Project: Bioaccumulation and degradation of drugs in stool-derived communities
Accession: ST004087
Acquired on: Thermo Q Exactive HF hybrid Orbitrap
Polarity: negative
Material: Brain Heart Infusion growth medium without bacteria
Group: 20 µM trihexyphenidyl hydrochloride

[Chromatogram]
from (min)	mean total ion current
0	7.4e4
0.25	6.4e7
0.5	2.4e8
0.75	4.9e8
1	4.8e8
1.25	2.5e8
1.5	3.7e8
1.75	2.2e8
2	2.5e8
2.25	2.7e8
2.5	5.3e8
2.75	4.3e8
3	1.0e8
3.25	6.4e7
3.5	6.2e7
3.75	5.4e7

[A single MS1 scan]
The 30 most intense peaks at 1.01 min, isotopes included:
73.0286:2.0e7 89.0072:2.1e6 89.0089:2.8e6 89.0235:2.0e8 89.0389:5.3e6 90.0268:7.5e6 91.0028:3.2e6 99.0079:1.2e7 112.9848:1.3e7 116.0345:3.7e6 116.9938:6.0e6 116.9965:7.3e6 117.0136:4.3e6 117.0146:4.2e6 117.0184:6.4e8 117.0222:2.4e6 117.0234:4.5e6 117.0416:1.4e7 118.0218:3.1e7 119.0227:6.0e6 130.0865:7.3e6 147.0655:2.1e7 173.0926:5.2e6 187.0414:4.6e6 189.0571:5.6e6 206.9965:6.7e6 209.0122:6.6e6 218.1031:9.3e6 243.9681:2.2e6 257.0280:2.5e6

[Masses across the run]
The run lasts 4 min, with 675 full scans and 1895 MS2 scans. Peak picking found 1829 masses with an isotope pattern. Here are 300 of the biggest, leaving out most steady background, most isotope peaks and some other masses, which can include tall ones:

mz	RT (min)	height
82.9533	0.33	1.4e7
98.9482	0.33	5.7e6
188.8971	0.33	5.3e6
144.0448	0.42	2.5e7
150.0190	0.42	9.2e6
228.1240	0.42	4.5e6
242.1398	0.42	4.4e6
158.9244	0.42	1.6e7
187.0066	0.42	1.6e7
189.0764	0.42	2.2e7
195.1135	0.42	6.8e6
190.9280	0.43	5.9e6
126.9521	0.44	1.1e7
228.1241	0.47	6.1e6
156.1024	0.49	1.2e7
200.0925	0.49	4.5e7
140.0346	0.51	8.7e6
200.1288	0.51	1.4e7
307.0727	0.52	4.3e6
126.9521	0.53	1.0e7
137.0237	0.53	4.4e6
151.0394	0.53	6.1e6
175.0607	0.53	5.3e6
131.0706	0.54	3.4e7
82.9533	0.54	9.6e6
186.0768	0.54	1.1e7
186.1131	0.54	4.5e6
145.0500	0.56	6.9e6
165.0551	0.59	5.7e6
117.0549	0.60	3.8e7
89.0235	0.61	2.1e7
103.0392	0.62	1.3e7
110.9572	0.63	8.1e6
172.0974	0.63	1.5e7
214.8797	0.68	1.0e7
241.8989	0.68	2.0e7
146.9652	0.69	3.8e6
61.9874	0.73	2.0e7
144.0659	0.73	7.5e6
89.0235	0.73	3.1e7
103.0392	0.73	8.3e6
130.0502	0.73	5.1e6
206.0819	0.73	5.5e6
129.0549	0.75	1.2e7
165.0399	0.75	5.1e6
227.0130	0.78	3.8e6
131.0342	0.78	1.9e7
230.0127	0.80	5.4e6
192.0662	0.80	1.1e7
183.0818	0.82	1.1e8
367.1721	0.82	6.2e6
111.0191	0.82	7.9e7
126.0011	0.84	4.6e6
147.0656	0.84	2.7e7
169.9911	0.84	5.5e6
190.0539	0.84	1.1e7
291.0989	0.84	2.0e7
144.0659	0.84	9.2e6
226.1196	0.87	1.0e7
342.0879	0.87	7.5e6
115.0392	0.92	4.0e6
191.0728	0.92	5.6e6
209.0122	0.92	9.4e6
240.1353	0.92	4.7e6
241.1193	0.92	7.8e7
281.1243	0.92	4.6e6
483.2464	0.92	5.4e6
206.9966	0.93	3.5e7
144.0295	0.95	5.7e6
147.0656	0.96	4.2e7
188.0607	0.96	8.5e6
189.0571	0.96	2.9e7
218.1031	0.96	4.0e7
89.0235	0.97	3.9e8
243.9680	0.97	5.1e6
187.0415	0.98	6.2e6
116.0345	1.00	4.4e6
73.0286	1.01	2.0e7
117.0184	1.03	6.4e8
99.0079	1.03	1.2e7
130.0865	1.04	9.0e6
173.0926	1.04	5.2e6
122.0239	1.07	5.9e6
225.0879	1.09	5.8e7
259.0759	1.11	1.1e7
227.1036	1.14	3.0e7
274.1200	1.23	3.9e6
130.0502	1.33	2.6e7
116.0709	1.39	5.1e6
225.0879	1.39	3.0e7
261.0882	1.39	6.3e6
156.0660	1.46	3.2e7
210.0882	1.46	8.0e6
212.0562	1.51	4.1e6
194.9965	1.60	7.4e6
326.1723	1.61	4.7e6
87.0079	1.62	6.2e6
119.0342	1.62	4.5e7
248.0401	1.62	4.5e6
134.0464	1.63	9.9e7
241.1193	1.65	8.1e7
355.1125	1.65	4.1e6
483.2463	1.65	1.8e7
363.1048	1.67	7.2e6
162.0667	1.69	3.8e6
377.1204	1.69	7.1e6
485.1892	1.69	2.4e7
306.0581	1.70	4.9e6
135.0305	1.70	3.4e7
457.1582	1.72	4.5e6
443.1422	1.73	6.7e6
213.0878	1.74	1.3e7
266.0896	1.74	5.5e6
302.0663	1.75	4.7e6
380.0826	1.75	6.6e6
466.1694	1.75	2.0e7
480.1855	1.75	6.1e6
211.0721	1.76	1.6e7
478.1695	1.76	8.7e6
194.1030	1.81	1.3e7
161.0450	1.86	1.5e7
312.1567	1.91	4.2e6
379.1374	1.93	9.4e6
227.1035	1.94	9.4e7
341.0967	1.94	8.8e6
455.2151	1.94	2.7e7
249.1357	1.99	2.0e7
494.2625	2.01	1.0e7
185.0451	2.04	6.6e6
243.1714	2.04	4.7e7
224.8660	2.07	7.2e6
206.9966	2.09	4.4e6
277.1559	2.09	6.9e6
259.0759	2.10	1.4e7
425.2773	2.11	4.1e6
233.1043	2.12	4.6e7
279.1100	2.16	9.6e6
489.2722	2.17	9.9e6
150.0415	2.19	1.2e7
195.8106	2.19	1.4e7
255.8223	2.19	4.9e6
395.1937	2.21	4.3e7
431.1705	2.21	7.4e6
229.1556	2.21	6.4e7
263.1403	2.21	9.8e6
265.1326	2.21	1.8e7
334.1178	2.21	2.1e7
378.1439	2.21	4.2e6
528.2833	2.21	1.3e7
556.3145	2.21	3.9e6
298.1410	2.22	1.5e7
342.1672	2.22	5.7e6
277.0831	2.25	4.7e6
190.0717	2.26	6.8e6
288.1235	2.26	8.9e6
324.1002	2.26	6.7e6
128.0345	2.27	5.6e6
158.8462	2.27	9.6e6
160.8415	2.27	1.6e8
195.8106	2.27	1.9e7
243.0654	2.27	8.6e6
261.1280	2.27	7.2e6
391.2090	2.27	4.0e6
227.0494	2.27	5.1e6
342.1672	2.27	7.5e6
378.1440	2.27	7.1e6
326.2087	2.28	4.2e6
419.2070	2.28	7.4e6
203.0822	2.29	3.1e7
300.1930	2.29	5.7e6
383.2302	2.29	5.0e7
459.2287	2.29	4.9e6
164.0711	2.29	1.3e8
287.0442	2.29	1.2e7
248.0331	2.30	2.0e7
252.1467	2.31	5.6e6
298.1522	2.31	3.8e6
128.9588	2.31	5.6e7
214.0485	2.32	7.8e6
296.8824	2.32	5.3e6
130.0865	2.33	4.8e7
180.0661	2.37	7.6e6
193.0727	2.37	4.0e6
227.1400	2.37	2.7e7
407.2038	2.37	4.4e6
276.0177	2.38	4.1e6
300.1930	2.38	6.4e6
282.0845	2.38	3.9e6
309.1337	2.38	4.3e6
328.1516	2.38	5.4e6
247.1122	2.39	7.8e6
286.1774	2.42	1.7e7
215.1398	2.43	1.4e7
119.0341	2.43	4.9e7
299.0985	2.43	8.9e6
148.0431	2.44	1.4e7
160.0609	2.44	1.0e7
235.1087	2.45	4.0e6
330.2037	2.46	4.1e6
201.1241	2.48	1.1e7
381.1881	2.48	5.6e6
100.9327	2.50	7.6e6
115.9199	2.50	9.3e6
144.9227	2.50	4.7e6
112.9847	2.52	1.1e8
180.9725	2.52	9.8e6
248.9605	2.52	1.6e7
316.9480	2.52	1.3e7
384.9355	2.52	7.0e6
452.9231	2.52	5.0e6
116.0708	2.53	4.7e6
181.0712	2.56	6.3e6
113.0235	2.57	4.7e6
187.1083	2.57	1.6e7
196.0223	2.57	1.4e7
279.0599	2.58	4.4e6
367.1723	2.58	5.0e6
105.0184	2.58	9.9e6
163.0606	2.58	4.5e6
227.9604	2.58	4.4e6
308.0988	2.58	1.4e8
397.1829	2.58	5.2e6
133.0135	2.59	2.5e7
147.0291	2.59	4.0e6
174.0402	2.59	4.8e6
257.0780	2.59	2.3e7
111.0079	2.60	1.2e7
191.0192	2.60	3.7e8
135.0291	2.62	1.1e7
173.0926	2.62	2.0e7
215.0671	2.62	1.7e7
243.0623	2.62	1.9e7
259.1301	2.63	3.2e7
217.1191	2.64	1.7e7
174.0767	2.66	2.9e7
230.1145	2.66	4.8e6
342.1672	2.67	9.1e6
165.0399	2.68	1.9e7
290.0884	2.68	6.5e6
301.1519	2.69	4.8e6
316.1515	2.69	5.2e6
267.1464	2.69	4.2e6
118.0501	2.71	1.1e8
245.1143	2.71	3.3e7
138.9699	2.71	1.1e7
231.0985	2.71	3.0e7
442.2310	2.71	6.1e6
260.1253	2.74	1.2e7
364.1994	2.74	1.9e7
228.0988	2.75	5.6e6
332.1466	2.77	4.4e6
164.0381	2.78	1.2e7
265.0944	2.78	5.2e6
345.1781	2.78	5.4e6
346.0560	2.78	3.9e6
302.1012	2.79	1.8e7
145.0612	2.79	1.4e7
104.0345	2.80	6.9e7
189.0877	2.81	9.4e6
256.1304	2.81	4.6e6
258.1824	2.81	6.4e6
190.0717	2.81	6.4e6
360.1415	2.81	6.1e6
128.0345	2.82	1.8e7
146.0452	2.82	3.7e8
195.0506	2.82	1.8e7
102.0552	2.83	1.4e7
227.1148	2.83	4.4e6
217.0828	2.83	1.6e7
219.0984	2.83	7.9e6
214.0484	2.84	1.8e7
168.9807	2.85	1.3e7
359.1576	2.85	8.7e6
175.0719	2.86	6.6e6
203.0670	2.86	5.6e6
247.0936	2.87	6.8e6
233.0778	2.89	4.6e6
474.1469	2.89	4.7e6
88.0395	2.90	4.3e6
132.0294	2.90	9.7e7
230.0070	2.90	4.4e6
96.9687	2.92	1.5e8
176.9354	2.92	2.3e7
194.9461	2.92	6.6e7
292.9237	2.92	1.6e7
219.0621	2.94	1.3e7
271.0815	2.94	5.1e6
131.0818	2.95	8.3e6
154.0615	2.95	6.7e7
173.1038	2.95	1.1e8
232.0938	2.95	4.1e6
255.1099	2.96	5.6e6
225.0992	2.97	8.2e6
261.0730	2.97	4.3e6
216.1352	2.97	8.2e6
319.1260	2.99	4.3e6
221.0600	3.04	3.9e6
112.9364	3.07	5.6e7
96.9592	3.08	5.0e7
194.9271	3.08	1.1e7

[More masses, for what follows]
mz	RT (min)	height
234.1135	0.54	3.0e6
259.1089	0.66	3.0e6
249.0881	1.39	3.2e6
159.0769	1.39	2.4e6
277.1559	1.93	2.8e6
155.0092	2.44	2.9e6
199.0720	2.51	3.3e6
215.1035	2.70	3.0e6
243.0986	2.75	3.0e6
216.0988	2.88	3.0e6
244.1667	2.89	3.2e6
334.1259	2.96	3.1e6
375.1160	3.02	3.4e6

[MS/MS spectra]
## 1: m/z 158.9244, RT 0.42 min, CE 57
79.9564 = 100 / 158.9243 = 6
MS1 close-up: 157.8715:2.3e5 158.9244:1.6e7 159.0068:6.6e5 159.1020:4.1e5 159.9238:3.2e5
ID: [M-H]- of CH4O3S3; best candidate, uncertain: (sulfodisulfanyl)methane, CSSS(=O)(=O)O. This scan alone may not settle the call. Confidence 0.69.
Chance of each structure for CH4O3S3 [M-H]-: (sulfodisulfanyl)methane, CSSS(=O)(=O)O: 69%; something else: 31%

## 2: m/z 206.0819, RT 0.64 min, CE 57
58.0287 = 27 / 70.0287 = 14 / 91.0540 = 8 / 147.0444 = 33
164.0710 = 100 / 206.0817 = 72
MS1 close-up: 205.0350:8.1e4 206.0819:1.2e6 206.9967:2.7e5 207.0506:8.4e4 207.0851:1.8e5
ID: [M-H]-, C11H13NO3, CC(=O)NC(Cc1ccccc1)C(=O)O, N-acetylphenylalanine [level 2].
Annotated peaks: m/z 58.0287 C2H4NO-; m/z 70.0287 C3H4NO-; m/z 91.0540 C7H7- (*Cc1ccccc1); m/z 147.0444 C9H7O2- (*C(Cc1ccccc1)C(=O)O); m/z 164.0710 C9H10NO2- (C2H2O lost); m/z 206.0817 C11H12NO3- (precursor)

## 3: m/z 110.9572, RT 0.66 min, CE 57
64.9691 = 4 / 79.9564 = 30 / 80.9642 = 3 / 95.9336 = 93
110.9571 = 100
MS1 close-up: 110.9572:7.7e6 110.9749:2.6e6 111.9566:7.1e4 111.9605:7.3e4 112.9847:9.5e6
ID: [M-H]- of CH4O2S2; best candidate, uncertain: (sulfanylsulfonyl)methane, CS(=O)(=O)S. Confidence 0.53.
Chance of each structure for CH4O2S2 [M-H]-: (sulfanylsulfonyl)methane, CS(=O)(=O)S: 53%; sulfinosulfanylmethane, CSS(=O)O: 14%; something else: 33%

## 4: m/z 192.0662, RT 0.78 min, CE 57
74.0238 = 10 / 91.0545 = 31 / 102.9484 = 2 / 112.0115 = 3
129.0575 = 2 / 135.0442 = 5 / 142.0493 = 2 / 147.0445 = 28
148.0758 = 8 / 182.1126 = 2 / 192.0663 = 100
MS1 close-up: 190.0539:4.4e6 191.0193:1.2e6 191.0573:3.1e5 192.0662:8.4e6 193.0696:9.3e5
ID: [M-H]- of C10H11NO3, probably N-Formyl-phenylalanine, O=CNC(Cc1ccccc1)C(=O)O. Confidence 0.79. Likely class: Carboxylic acids and derivatives.
Chance of each structure for C10H11NO3 [M-H]-: N-Formyl-phenylalanine, O=CNC(Cc1ccccc1)C(=O)O: 79%; something else: 21%
Annotated peaks: m/z 74.0238 C2H4NO2- glycinate; m/z 91.0545 C7H7- (*Cc1ccccc1); m/z 135.0442 C8H7O2- (C2H3NO lost); m/z 142.0493 C6H8NO3- (C4H2 lost); m/z 147.0445 C9H7O2- (CH3NO lost); m/z 148.0758 C9H10NO- (CO2 lost); m/z 192.0663 C10H10NO3- (precursor)

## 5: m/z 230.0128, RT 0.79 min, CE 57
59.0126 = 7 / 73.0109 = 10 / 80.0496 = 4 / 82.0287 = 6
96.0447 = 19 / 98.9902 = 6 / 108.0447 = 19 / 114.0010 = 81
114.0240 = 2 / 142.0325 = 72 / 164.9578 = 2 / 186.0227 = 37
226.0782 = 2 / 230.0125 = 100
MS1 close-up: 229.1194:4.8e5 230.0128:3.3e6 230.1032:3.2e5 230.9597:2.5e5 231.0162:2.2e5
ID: [M-H]- of C8H9NO5S; best candidate, uncertain: O=C(O)C1CSC2(C(=O)O)CCC(=O)N12. Confidence 0.54. Likely class: Carboxylic acids and derivatives.
Chance of each structure for C8H9NO5S [M-H]-: O=C(O)C1CSC2(C(=O)O)CCC(=O)N12: 54%; something else: 46%
Annotated peaks: m/z 59.0126 C2H3O2-; m/z 73.0109 C3H5S-; m/z 80.0496 C5H6N-; m/z 82.0287 C4H4NO-; m/z 96.0447 C5H6NO-; m/z 98.9902 C4H3OS-; m/z 108.0447 C6H6NO-; m/z 114.0010 C4H4NOS-; m/z 142.0325 C6H8NOS- (C2O4 lost); m/z 186.0227 C7H8NO3S- (CO2 lost); m/z 230.0125 C8H8NO5S- (precursor)

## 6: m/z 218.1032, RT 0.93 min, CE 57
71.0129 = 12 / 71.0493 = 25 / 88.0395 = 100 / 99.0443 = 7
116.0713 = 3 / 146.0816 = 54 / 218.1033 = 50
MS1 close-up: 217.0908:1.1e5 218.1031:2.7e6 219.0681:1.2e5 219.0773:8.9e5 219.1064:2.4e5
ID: Putatively pantothenic acid (C9H17NO5, [M-H]-): CC(C)(CO)C(O)C(=O)NCCC(=O)O.
Annotated peaks: m/z 71.0129 C3H3O2-; m/z 71.0493 C4H7O- (*C(C)(C)CO); m/z 88.0395 C3H6NO2-; m/z 99.0443 C5H7O2-; m/z 116.0713 C5H10NO2-; m/z 146.0816 C6H12NO3- (*NC(=O)C(O)C(C)(C)CO); m/z 218.1033 C9H16NO5- (precursor)

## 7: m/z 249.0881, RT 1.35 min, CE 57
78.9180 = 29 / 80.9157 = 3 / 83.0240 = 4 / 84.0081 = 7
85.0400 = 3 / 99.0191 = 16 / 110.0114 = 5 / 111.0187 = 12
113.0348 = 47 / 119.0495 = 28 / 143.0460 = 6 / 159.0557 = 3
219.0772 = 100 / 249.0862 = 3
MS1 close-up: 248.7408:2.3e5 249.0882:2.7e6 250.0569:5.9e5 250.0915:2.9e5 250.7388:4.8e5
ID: [M-H]- of C12H14N2O4; probably Cyclo-(D-seryl-tyrosyl), O=C1NC(Cc2ccc(O)cc2)C(=O)NC1CO or a near isomer. Confidence 0.75. Likely class: Carboxylic acids and derivatives.
Annotated peaks: m/z 83.0240 C3H3N2O-; m/z 84.0081 C3H2NO2-; m/z 99.0191 C3H3N2O2-; m/z 111.0187 C4H3N2O2-; m/z 113.0348 C4H5N2O2-; m/z 119.0495 C8H7O-; m/z 143.0460 C5H7N2O3-; m/z 219.0772 C11H11N2O3- (CH2O lost); m/z 249.0862 C12H13N2O4- (precursor)

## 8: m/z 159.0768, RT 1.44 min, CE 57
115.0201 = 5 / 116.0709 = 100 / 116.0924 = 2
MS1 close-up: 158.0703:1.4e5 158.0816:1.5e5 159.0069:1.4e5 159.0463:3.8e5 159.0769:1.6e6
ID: [M-H]- of C6H12N2O3; best candidate, uncertain: N-carbamoyl-valine, CC(C)C(NC(N)=O)C(=O)O. Confidence 0.62.
Chance of each structure for C6H12N2O3 [M-H]-: N-carbamoyl-valine, CC(C)C(NC(N)=O)C(=O)O: 62%; something else: 38%
Annotated peaks: m/z 116.0709 C5H10NO2- (HNCO lost)

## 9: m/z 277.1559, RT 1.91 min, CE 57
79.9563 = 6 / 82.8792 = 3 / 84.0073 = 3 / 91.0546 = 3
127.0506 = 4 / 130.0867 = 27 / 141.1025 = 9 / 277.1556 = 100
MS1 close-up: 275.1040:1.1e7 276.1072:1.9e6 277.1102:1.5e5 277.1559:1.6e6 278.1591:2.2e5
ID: [M-H]- of C15H22N2O3; a weak lead is H-Phe-Leu-OH, CC(C)CC(NC(=O)C(N)Cc1ccccc1)C(=O)O or something close to it. Confidence 0.58. Likely class: Carboxylic acids and derivatives.
Chance of each structure for C15H22N2O3 [M-H]-: H-Phe-Leu-OH, CC(C)CC(NC(=O)C(N)Cc1ccccc1)C(=O)O: 15%; Phenylalanylisoleucine, CCC(C)C(NC(=O)C(N)Cc1ccccc1)C(=O)O: 13%; something else: 72%
Annotated peaks: m/z 84.0073 C3H2NO2-; m/z 91.0546 C7H7-; m/z 127.0506 C5H7N2O2-; m/z 130.0867 C6H12NO2-; m/z 141.1025 C7H13N2O-; m/z 277.1556 C15H21N2O3- (precursor)

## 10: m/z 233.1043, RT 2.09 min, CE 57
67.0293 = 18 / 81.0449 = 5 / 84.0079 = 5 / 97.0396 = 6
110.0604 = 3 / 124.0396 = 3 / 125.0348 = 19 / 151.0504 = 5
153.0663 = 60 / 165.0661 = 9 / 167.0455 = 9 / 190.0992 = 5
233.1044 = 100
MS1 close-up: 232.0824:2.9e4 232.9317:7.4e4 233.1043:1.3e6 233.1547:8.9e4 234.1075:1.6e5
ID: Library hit: Cyclo(his-pro); C11H14N4O2; [M-H]-; O=C1NC(Cc2cnc[nH]2)C(=O)N2CCCC12.
Annotated peaks: m/z 67.0293 C3H3N2-; m/z 81.0449 C4H5N2- (*Cc1cnc[nH]1); m/z 84.0079 C3H2NO2-; m/z 97.0396 C4H5N2O-; m/z 125.0348 C5H5N2O2-; m/z 151.0504 C7H7N2O2- (*C1NC(=O)C2CCCN2C1=O); m/z 153.0663 C7H9N2O2- (*C1NC(=O)C2CCCN2C1=O); m/z 165.0661 C8H9N2O2- (*CC1NC(=O)C2CCCN2C1=O); m/z 190.0992 C10H12N3O- (HNCO lost); m/z 233.1044 C11H13N4O2- (precursor)

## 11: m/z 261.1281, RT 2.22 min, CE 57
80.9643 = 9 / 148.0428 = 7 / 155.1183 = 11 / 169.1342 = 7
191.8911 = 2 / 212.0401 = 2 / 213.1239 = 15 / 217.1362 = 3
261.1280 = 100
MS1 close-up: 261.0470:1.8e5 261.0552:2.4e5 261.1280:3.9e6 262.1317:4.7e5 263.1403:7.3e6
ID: [M-H]- of C11H22N2O3S; a weak lead is Leu-met, CSCCC(NC(=O)C(N)CC(C)C)C(=O)O or something close to it. Confidence 0.54. Likely class: Carboxylic acids and derivatives.
Chance of each structure for C11H22N2O3S [M-H]-: H-Ile-Met-OH, CCC(C)C(N)C(=O)NC(CCSC)C(=O)O: 18%; Leu-met, CSCCC(NC(=O)C(N)CC(C)C)C(=O)O: 18%; something else: 64%
Annotated peaks: m/z 80.9643 HO3S-; m/z 148.0428 C5H10NO2S-; m/z 155.1183 C8H15N2O-; m/z 169.1342 C9H17N2O- (C2H4O2S lost); m/z 213.1239 C10H17N2O3- (CH4S lost); m/z 217.1362 C10H21N2OS- (CO2 lost); m/z 261.1280 C11H21N2O3S- (precursor)

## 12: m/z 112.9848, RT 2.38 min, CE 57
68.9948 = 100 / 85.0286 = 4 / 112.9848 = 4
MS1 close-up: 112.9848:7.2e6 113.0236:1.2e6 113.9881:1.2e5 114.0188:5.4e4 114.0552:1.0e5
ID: [M-H]- of C2HF3O2, probably Trifluoroacetic acid, O=C(O)C(F)(F)F. Confidence 0.82. Likely class: Carboxylic acids and derivatives.
Chance of each structure for C2HF3O2 [M-H]-: Trifluoroacetic acid, O=C(O)C(F)(F)F: 82%; something else: 18%
Annotated peaks: m/z 68.9948 CF3- (CO2 lost); m/z 112.9848 C2F3O2- (precursor)

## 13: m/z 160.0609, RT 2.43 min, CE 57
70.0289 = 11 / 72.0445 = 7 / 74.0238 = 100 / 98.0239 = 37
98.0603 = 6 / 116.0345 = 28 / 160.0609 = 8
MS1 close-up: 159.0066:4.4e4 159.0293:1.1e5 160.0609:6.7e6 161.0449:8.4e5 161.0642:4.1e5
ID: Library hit: CC(=O)NC(C(=O)O)C(C)O; C6H11NO4; [M-H]-.
Annotated peaks: m/z 70.0289 C3H4NO- (C3H6O3 lost); m/z 72.0445 C3H6NO- (C3H4O3 lost); m/z 74.0238 C2H4NO2- glycinate; m/z 98.0239 C4H4NO2- (C2H6O2 lost); m/z 116.0345 C4H6NO3- (C2H4O lost); m/z 160.0609 C6H10NO4- (precursor)

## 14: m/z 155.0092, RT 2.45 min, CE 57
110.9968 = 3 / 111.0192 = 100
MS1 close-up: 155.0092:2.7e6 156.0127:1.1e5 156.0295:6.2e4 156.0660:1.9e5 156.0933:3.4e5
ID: [M-H]- of C5H4N2O4; best candidate, uncertain: Orotic acid, O=C(O)c1cc(O)nc(O)n1. Confidence 0.56. Likely class: Diazines.
Chance of each structure for C5H4N2O4 [M-H]-: Orotic acid, O=C(O)c1cc(O)nc(O)n1: 56%; something else: 44%
Annotated peaks: m/z 111.0192 C4H3N2O2- (CO2 lost)

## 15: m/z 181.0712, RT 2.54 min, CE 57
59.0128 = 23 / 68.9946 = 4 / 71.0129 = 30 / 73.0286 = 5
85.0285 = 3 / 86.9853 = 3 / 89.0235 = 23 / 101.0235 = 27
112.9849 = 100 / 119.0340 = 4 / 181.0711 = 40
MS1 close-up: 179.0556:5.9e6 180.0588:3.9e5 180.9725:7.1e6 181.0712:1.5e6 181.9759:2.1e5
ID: [M-H]- of C6H14O6; probably Mannitol, OCC(O)C(O)C(O)C(O)CO or a near isomer. Confidence 0.88. The spectrum may be mixed.
Annotated peaks: m/z 59.0128 C2H3O2-; m/z 71.0129 C3H3O2-; m/z 73.0286 C3H5O2-; m/z 89.0235 C3H5O3- (C3H8O3 lost); m/z 101.0235 C4H5O3-; m/z 119.0340 C4H7O4- (C2H6O2 lost); m/z 181.0711 C6H13O6- (precursor)

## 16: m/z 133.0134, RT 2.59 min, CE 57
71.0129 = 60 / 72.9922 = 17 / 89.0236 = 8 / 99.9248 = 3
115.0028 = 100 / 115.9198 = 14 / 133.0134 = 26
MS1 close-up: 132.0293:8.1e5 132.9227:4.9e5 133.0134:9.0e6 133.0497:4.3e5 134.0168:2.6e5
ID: Level 2: Malic acid | C4H6O5 | [M-H]- | O=C(O)CC(O)C(=O)O. (Hydroxy acids and derivatives).
Annotated peaks: m/z 71.0129 C3H3O2- (CH2O3 lost); m/z 72.9922 C2HO3- (C2H4O2 lost); m/z 89.0236 C3H5O3- (CO2 lost); m/z 115.0028 C4H3O4- (H2O lost); m/z 133.0134 C4H5O5- (precursor)

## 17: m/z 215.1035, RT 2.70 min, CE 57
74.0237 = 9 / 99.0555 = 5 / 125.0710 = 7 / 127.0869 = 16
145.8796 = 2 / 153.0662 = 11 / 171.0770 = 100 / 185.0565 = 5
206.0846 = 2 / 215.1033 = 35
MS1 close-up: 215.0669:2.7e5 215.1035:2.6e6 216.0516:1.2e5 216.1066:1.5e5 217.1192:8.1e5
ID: [M-H]- of C9H16N2O4; probably prolylthreonine, CC(O)C(NC(=O)C1CCCN1)C(=O)O or a near isomer. Confidence 0.74.
Annotated peaks: m/z 74.0237 C2H4NO2-; m/z 99.0555 C4H7N2O-; m/z 125.0710 C6H9N2O- (C3H6O3 lost); m/z 127.0869 C6H11N2O- (C3H4O3 lost); m/z 153.0662 C7H9N2O2- (C2H6O2 lost); m/z 171.0770 C7H11N2O3- (C2H4O lost); m/z 185.0565 C7H9N2O4- (C2H6 lost); m/z 215.1033 C9H15N2O4- (precursor)

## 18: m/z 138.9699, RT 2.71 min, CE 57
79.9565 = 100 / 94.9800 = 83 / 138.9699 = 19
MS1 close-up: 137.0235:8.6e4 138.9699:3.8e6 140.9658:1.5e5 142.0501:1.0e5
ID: [M-H]- of C2H4O5S, probably Sulfoacetic acid, O=C(O)CS(=O)(=O)O. Confidence 0.80. Likely class: Organic sulfonic acids and derivatives.
Chance of each structure for C2H4O5S [M-H]-: Sulfoacetic acid, O=C(O)CS(=O)(=O)O: 80%; something else: 20%
Annotated peaks: m/z 94.9800 CH3O3S- (CO2 lost); m/z 138.9699 C2H3O5S- (precursor)

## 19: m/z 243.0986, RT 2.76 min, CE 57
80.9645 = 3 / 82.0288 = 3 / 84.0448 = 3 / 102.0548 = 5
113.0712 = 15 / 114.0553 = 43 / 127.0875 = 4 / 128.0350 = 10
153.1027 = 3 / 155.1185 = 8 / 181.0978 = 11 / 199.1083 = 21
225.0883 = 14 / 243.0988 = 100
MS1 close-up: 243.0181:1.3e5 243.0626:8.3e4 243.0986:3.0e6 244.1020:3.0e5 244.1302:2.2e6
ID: [M-H]- of C10H16N2O5; a weak lead is Prolylglutamic acid, O=C(O)CCC(NC(=O)C1CCCN1)C(=O)O or something close to it. Confidence 0.60.
Annotated peaks: m/z 82.0288 C4H4NO-; m/z 84.0448 C4H6NO-; m/z 102.0548 C4H8NO2-; m/z 113.0712 C5H9N2O-; m/z 114.0553 C5H8NO2-; m/z 127.0875 C6H11N2O-; m/z 128.0350 C5H6NO3-; m/z 153.1027 C8H13N2O- (C2H2O4 lost); m/z 155.1185 C8H15N2O- (C2O4 lost); m/z 181.0978 C9H13N2O2- (CH2O3 lost); m/z 199.1083 C9H15N2O3- (CO2 lost); m/z 225.0883 C10H13N2O4- (H2O lost); m/z 243.0988 C10H15N2O5- (precursor)

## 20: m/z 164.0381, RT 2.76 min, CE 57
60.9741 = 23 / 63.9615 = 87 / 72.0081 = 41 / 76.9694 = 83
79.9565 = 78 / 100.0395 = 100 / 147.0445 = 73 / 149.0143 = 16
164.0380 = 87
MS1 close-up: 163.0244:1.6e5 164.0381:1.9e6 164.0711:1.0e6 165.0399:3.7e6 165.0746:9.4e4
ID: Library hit: Methionine sulfoxide; C5H11NO3S; [M-H]-; CS(=O)CCC(N)C(=O)O.
Annotated peaks: m/z 60.9741 CHOS-; m/z 72.0081 C2H2NO2- (C3H8OS lost); m/z 76.9694 CHO2S- (C4H9NO lost); m/z 100.0395 C4H6NO2- (*CCC(N)C(=O)O); m/z 164.0380 C5H10NO3S- (precursor)

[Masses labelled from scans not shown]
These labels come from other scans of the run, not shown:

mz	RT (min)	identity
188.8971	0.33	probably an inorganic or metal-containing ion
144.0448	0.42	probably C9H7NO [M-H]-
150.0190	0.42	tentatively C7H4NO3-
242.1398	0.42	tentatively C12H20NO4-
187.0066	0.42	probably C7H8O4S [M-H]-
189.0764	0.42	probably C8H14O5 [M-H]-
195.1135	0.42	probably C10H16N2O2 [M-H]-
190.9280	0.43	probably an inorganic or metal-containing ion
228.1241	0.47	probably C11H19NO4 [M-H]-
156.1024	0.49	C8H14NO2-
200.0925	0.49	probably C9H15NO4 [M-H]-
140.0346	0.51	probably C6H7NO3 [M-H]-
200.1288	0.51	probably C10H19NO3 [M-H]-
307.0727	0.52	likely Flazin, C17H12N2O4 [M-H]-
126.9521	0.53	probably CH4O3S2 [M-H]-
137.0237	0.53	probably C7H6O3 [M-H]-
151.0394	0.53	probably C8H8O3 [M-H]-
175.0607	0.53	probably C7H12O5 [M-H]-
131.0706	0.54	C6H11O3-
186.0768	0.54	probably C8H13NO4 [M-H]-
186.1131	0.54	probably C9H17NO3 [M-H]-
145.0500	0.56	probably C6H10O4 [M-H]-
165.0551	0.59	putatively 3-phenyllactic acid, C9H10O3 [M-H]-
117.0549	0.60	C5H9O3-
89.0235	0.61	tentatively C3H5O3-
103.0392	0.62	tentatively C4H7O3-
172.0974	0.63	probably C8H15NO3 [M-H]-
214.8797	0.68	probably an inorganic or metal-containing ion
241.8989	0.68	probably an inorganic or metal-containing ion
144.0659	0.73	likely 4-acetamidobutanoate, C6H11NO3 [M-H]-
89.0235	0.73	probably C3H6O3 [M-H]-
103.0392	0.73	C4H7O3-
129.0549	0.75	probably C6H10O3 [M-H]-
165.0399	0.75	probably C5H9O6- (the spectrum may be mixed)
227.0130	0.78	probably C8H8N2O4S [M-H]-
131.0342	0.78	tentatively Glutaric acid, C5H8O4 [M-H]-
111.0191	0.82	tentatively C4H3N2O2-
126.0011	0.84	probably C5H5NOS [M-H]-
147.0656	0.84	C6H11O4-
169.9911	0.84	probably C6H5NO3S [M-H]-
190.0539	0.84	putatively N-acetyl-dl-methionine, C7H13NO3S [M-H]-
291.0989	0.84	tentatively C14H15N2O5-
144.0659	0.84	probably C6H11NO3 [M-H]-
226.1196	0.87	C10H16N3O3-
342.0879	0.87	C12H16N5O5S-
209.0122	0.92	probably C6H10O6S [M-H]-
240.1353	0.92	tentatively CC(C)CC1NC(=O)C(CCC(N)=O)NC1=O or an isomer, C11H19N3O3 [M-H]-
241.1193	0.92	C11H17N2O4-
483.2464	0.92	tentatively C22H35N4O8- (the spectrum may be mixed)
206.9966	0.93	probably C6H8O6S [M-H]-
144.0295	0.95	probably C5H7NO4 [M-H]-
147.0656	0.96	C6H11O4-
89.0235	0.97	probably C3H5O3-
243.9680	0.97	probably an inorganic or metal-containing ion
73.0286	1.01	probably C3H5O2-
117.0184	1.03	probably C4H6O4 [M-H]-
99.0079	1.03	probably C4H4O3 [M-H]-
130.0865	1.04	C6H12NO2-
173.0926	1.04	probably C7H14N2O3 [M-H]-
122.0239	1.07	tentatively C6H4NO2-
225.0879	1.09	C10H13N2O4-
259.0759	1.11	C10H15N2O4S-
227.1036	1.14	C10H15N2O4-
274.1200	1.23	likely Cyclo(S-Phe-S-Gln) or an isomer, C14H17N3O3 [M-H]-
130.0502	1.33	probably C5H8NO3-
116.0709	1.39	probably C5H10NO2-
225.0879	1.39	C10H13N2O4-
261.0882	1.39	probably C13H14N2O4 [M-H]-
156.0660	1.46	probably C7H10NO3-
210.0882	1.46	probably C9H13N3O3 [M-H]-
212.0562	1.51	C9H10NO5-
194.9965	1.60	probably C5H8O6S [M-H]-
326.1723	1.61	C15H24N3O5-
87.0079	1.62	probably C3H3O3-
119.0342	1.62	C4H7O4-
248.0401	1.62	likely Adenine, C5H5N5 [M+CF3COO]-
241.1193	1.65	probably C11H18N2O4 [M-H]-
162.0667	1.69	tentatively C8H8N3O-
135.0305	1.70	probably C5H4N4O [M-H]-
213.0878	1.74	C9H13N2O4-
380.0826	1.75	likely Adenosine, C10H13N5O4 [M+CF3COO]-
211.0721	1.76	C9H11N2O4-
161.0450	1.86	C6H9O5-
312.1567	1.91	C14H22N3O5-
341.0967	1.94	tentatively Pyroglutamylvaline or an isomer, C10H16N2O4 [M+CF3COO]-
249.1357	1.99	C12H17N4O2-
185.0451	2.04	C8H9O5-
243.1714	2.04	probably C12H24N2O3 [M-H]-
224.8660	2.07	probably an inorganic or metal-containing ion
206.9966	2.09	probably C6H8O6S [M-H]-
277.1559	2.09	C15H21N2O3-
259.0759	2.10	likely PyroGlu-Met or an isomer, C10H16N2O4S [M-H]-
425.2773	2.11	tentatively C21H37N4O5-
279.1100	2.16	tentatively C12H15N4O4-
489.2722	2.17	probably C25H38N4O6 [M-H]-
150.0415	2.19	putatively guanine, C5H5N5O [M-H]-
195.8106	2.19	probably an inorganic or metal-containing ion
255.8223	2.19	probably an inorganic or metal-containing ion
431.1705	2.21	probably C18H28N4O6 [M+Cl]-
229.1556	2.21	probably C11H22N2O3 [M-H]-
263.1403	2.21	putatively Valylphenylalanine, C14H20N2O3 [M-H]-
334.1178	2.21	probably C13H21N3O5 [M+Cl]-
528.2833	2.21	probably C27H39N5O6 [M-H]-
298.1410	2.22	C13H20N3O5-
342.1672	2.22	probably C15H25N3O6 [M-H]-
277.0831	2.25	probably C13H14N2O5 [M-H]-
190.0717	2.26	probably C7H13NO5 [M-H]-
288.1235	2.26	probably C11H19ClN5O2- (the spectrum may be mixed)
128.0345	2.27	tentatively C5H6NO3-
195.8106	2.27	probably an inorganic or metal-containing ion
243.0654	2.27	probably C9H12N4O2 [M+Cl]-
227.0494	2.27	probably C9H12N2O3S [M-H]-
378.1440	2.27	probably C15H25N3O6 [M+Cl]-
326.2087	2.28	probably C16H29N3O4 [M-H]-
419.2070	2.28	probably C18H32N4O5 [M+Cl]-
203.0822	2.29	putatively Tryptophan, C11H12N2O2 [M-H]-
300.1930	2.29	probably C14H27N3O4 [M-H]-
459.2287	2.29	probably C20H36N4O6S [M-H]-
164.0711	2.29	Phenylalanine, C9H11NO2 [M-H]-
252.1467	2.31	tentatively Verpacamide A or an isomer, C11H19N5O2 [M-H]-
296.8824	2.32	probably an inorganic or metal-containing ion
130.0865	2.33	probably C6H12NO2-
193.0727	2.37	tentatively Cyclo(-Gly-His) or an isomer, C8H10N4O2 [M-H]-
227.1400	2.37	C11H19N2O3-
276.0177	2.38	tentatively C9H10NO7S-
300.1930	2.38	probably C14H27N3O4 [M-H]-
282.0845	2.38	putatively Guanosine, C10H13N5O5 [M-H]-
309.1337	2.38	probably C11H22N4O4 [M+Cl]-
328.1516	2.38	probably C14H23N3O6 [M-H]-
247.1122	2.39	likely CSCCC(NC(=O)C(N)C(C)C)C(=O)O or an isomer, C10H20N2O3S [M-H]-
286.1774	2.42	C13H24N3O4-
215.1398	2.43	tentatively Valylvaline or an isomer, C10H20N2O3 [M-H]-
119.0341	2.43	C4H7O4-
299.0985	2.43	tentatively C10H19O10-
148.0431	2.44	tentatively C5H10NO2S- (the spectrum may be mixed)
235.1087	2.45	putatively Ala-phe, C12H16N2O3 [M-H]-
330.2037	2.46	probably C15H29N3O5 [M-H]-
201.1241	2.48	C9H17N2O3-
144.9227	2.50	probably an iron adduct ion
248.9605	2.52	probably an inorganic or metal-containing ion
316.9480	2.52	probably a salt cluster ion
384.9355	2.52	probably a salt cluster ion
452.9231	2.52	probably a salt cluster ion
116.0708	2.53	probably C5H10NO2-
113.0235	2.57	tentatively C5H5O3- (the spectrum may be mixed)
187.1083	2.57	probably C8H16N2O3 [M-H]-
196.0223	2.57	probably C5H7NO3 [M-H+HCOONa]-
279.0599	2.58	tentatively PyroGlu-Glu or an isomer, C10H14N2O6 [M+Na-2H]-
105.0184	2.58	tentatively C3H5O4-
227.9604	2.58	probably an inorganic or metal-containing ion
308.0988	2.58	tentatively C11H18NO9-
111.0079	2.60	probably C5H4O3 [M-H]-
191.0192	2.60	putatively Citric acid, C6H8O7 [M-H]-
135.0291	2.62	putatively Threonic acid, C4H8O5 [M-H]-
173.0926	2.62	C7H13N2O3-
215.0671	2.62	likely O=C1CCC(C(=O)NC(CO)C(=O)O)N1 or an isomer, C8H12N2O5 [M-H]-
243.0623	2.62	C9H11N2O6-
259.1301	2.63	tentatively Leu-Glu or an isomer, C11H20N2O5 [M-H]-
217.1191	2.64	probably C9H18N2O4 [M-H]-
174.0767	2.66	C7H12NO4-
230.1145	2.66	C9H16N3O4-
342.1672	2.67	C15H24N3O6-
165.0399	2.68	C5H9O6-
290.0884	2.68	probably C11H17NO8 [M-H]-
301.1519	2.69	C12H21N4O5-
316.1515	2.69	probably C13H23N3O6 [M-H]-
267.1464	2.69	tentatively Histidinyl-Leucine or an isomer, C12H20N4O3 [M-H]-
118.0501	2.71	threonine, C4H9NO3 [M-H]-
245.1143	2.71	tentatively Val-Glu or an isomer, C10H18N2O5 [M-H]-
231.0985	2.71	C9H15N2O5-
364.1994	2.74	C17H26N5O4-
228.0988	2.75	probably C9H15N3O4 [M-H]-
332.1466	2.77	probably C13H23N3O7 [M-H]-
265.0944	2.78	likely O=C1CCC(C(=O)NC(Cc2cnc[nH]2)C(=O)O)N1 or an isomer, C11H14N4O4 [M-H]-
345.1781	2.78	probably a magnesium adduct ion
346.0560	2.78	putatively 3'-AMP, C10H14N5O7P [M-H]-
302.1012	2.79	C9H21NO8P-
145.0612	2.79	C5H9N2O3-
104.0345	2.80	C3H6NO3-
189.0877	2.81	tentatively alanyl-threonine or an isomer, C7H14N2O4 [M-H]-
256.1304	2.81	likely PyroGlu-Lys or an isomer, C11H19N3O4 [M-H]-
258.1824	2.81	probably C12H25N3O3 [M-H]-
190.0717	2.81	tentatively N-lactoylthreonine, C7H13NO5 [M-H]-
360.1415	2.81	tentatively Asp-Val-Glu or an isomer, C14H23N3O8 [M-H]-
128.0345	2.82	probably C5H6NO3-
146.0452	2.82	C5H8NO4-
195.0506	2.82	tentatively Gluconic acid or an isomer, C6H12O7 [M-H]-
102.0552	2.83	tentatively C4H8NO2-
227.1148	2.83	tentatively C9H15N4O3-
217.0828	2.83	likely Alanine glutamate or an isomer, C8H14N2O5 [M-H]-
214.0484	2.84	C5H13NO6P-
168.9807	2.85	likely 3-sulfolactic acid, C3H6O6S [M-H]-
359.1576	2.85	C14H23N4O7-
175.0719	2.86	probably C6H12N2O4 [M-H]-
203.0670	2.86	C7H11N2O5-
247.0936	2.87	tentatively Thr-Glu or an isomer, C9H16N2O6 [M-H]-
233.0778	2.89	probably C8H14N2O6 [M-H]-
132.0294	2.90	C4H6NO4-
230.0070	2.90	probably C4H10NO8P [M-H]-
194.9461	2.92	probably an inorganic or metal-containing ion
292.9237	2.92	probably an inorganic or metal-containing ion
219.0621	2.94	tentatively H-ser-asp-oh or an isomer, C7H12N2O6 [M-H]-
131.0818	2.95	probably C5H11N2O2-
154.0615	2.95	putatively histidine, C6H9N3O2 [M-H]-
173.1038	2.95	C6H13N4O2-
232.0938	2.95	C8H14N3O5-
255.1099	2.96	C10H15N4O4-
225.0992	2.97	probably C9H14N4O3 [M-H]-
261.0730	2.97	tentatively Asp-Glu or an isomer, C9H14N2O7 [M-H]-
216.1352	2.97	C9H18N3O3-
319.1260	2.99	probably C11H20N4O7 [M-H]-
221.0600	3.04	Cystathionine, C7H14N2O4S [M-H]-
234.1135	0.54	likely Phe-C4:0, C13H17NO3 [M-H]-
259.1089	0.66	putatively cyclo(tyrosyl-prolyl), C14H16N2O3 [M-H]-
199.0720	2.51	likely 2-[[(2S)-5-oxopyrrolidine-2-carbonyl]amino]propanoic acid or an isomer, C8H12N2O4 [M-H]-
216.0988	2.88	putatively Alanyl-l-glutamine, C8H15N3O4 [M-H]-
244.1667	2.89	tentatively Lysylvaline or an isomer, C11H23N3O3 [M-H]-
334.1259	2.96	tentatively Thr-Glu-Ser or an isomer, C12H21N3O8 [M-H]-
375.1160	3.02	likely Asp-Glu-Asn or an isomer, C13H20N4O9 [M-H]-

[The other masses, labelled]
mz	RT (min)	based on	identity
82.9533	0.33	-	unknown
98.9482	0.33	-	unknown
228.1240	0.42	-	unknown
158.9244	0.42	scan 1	tentatively (sulfodisulfanyl)methane, CH4O3S3 [M-H]-
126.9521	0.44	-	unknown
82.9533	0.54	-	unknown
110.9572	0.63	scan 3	tentatively (sulfanylsulfonyl)methane, CH4O2S2 [M-H]-
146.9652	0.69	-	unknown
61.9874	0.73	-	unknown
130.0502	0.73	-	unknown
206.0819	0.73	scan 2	putatively N-acetylphenylalanine, C11H13NO3 [M-H]-
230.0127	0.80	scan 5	tentatively O=C(O)C1CSC2(C(=O)O)CCC(=O)N12, C8H9NO5S [M-H]-
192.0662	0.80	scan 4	likely N-Formyl-phenylalanine, C10H11NO3 [M-H]-
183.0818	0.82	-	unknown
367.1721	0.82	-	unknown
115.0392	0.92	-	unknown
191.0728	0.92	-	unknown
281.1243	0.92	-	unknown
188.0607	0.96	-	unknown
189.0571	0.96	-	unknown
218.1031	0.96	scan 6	putatively pantothenic acid, C9H17NO5 [M-H]-
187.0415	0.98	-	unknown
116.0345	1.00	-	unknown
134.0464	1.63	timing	probably [M-H]- of the molecule that gives 248.0401 (likely Adenine)
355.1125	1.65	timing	probably [M+CF3COO]- of the molecule that gives 241.1193 (C11H18N2O4)
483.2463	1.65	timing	probably [2M-H]- of the molecule that gives 241.1193 (C11H18N2O4)
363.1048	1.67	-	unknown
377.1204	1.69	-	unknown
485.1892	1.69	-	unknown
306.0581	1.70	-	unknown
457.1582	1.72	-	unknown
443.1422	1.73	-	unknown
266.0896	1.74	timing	probably [M-H]- of the molecule that gives 380.0826 (likely Adenosine)
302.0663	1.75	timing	probably [M+Cl]- of the molecule that gives 380.0826 (likely Adenosine)
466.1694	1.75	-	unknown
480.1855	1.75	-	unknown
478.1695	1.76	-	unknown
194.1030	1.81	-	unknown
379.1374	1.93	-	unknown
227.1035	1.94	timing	probably [M-H]- of the molecule that gives 341.0967 (tentatively Pyroglutamylvaline or an isomer)
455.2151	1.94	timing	probably [2M-H]- of the molecule that gives 341.0967 (tentatively Pyroglutamylvaline or an isomer)
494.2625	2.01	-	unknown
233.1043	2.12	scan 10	putatively Cyclo(his-pro), C11H14N4O2 [M-H]-
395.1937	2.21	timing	probably [M-H]- of the molecule that gives 431.1705 (C18H28N4O6)
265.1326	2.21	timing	probably [M+Cl]- of the molecule that gives 229.1556 (C11H22N2O3)
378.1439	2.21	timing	probably [M+Cl]- of the molecule that gives 342.1672 (C15H25N3O6)
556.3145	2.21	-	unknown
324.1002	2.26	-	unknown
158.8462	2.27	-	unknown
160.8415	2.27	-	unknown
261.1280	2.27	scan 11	tentatively Leu-met or an isomer, C11H22N2O3S [M-H]-
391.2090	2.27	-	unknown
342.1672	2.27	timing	probably [M-H]- of the molecule that gives 378.1440 (C15H25N3O6)
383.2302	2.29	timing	probably [M-H]- of the molecule that gives 419.2070 (C18H32N4O5)
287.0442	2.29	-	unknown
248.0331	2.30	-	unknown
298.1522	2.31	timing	probably [M+HCOO]- of the molecule that gives 252.1467 (tentatively Verpacamide A or an isomer)
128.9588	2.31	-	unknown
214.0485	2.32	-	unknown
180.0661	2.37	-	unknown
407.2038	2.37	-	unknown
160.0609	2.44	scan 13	putatively CC(=O)NC(C(=O)O)C(C)O, C6H11NO4 [M-H]-
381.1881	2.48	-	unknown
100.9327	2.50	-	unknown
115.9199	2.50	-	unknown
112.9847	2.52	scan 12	likely Trifluoroacetic acid, C2HF3O2 [M-H]-, usually a lab contaminant
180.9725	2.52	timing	probably [M-H+HCOONa]- of the molecule that gives 112.9847 (likely Trifluoroacetic acid), usually a lab contaminant
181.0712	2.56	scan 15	likely Mannitol or an isomer, C6H14O6 [M-H]- (the spectrum may be mixed)
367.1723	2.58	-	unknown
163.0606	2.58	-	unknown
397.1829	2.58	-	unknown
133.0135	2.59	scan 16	putatively Malic acid, C4H6O5 [M-H]-
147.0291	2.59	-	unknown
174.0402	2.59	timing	probably [M+HCOO]- of the molecule that gives 196.0223 (C5H7NO3)
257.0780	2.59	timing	probably [M-H]- of the molecule that gives 279.0599 (tentatively PyroGlu-Glu or an isomer)
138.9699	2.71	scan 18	likely Sulfoacetic acid, C2H4O5S [M-H]-
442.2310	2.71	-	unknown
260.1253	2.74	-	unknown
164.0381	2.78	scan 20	putatively Methionine sulfoxide, C5H11NO3S [M-H]-
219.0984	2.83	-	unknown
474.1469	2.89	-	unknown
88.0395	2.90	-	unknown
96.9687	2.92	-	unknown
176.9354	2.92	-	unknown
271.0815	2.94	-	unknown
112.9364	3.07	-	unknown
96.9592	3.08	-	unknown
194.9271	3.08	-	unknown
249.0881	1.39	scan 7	likely Cyclo-(D-seryl-tyrosyl) or an isomer, C12H14N2O4 [M-H]-
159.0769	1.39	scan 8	tentatively N-carbamoyl-valine, C6H12N2O3 [M-H]-
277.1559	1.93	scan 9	tentatively H-Phe-Leu-OH or an isomer, C15H22N2O3 [M-H]-
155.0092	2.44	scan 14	tentatively Orotic acid, C5H4N2O4 [M-H]-
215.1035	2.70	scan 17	likely prolylthreonine or an isomer, C9H16N2O4 [M-H]-
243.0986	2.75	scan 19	tentatively Prolylglutamic acid or an isomer, C10H16N2O5 [M-H]-

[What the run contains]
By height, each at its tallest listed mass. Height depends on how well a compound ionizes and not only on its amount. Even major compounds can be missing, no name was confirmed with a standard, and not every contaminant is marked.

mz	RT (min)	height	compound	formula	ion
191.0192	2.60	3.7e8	putatively Citric acid	C6H8O7	[M-H]-
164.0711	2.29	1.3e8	Phenylalanine	C9H11NO2	[M-H]-
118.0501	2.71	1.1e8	threonine	C4H9NO3	[M-H]-
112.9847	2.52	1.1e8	likely Trifluoroacetic acid, usually a lab contaminant	C2HF3O2	[M-H]-
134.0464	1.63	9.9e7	likely Adenine	C5H5N5	probably [M-H]-
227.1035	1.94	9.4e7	tentatively Pyroglutamylvaline or an isomer	C10H16N2O4	probably [M-H]-
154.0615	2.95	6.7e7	putatively histidine	C6H9N3O2	[M-H]-
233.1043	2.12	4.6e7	putatively Cyclo(his-pro)	C11H14N4O2	[M-H]-
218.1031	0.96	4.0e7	putatively pantothenic acid	C9H17NO5	[M-H]-
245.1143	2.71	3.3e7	tentatively Val-Glu or an isomer	C10H18N2O5	[M-H]-
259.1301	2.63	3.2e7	tentatively Leu-Glu or an isomer	C11H20N2O5	[M-H]-
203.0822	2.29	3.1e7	putatively Tryptophan	C11H12N2O2	[M-H]-
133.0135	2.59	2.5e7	putatively Malic acid	C4H6O5	[M-H]-
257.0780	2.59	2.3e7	tentatively PyroGlu-Glu or an isomer	C10H14N2O6	probably [M-H]-
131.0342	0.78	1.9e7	tentatively Glutaric acid	C5H8O4	[M-H]-
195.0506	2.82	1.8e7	tentatively Gluconic acid or an isomer	C6H12O7	[M-H]-
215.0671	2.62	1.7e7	likely O=C1CCC(C(=O)NC(CO)C(=O)O)N1 or an isomer	C8H12N2O5	[M-H]-
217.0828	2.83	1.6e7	likely Alanine glutamate or an isomer	C8H14N2O5	[M-H]-
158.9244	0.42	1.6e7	tentatively (sulfodisulfanyl)methane	CH4O3S3	[M-H]-
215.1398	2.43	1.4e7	tentatively Valylvaline or an isomer	C10H20N2O3	[M-H]-
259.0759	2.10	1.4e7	likely PyroGlu-Met or an isomer	C10H16N2O4S	[M-H]-
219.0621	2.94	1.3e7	tentatively H-ser-asp-oh or an isomer	C7H12N2O6	[M-H]-
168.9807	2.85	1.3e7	likely 3-sulfolactic acid	C3H6O6S	[M-H]-
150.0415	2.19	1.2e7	putatively guanine	C5H5N5O	[M-H]-
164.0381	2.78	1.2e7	putatively Methionine sulfoxide	C5H11NO3S	[M-H]-
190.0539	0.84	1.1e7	putatively N-acetyl-dl-methionine	C7H13NO3S	[M-H]-
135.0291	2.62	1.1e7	putatively Threonic acid	C4H8O5	[M-H]-
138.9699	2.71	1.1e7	likely Sulfoacetic acid	C2H4O5S	[M-H]-
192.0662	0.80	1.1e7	likely N-Formyl-phenylalanine	C10H11NO3	[M-H]-
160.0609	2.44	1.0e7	putatively CC(=O)NC(C(=O)O)C(C)O	C6H11NO4	[M-H]-
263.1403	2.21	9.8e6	putatively Valylphenylalanine	C14H20N2O3	[M-H]-
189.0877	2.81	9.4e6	tentatively alanyl-threonine or an isomer	C7H14N2O4	[M-H]-
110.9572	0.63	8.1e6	tentatively (sulfanylsulfonyl)methane	CH4O2S2	[M-H]-
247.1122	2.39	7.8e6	likely CSCCC(NC(=O)C(N)C(C)C)C(=O)O or an isomer	C10H20N2O3S	[M-H]-
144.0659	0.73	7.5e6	likely 4-acetamidobutanoate	C6H11NO3	[M-H]-
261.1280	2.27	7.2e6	tentatively Leu-met or an isomer	C11H22N2O3S	[M-H]-
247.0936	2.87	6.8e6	tentatively Thr-Glu or an isomer	C9H16N2O6	[M-H]-
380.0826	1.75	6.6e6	likely Adenosine	C10H13N5O4	[M+CF3COO]-
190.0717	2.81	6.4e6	tentatively N-lactoylthreonine	C7H13NO5	[M-H]-
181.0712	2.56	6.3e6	likely Mannitol or an isomer (the spectrum may be mixed)	C6H14O6	[M-H]-
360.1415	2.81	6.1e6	tentatively Asp-Val-Glu or an isomer	C14H23N3O8	[M-H]-
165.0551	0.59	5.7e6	putatively 3-phenyllactic acid	C9H10O3	[M-H]-
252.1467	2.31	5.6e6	tentatively Verpacamide A or an isomer	C11H19N5O2	[M-H]-
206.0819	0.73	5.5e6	putatively N-acetylphenylalanine	C11H13NO3	[M-H]-
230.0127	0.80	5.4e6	tentatively O=C(O)C1CSC2(C(=O)O)CCC(=O)N12	C8H9NO5S	[M-H]-
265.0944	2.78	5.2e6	likely O=C1CCC(C(=O)NC(Cc2cnc[nH]2)C(=O)O)N1 or an isomer	C11H14N4O4	[M-H]-
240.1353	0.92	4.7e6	tentatively CC(C)CC1NC(=O)C(CCC(N)=O)NC1=O or an isomer	C11H19N3O3	[M-H]-
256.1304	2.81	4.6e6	likely PyroGlu-Lys or an isomer	C11H19N3O4	[M-H]-
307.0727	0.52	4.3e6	likely Flazin	C17H12N2O4	[M-H]-
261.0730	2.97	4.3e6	tentatively Asp-Glu or an isomer	C9H14N2O7	[M-H]-
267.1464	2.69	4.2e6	tentatively Histidinyl-Leucine or an isomer	C12H20N4O3	[M-H]-
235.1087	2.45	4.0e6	putatively Ala-phe	C12H16N2O3	[M-H]-
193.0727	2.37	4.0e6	tentatively Cyclo(-Gly-His) or an isomer	C8H10N4O2	[M-H]-
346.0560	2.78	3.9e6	putatively 3'-AMP	C10H14N5O7P	[M-H]-
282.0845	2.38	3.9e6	putatively Guanosine	C10H13N5O5	[M-H]-
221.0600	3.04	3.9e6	Cystathionine	C7H14N2O4S	[M-H]-
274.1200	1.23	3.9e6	likely Cyclo(S-Phe-S-Gln) or an isomer	C14H17N3O3	[M-H]-
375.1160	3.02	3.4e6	likely Asp-Glu-Asn or an isomer	C13H20N4O9	[M-H]-
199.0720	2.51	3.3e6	likely 2-[[(2S)-5-oxopyrrolidine-2-carbonyl]amino]propanoic acid or an isomer	C8H12N2O4	[M-H]-
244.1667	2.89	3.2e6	tentatively Lysylvaline or an isomer	C11H23N3O3	[M-H]-
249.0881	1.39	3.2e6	likely Cyclo-(D-seryl-tyrosyl) or an isomer	C12H14N2O4	[M-H]-
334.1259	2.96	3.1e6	tentatively Thr-Glu-Ser or an isomer	C12H21N3O8	[M-H]-
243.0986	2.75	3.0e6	tentatively Prolylglutamic acid or an isomer	C10H16N2O5	[M-H]-
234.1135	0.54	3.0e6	likely Phe-C4:0	C13H17NO3	[M-H]-
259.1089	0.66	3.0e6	putatively cyclo(tyrosyl-prolyl)	C14H16N2O3	[M-H]-
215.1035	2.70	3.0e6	likely prolylthreonine or an isomer	C9H16N2O4	[M-H]-
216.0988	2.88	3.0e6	putatively Alanyl-l-glutamine	C8H15N3O4	[M-H]-
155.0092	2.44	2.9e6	tentatively Orotic acid	C5H4N2O4	[M-H]-
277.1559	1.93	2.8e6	tentatively H-Phe-Leu-OH or an isomer	C15H22N2O3	[M-H]-
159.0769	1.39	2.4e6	tentatively N-carbamoyl-valine	C6H12N2O3	[M-H]-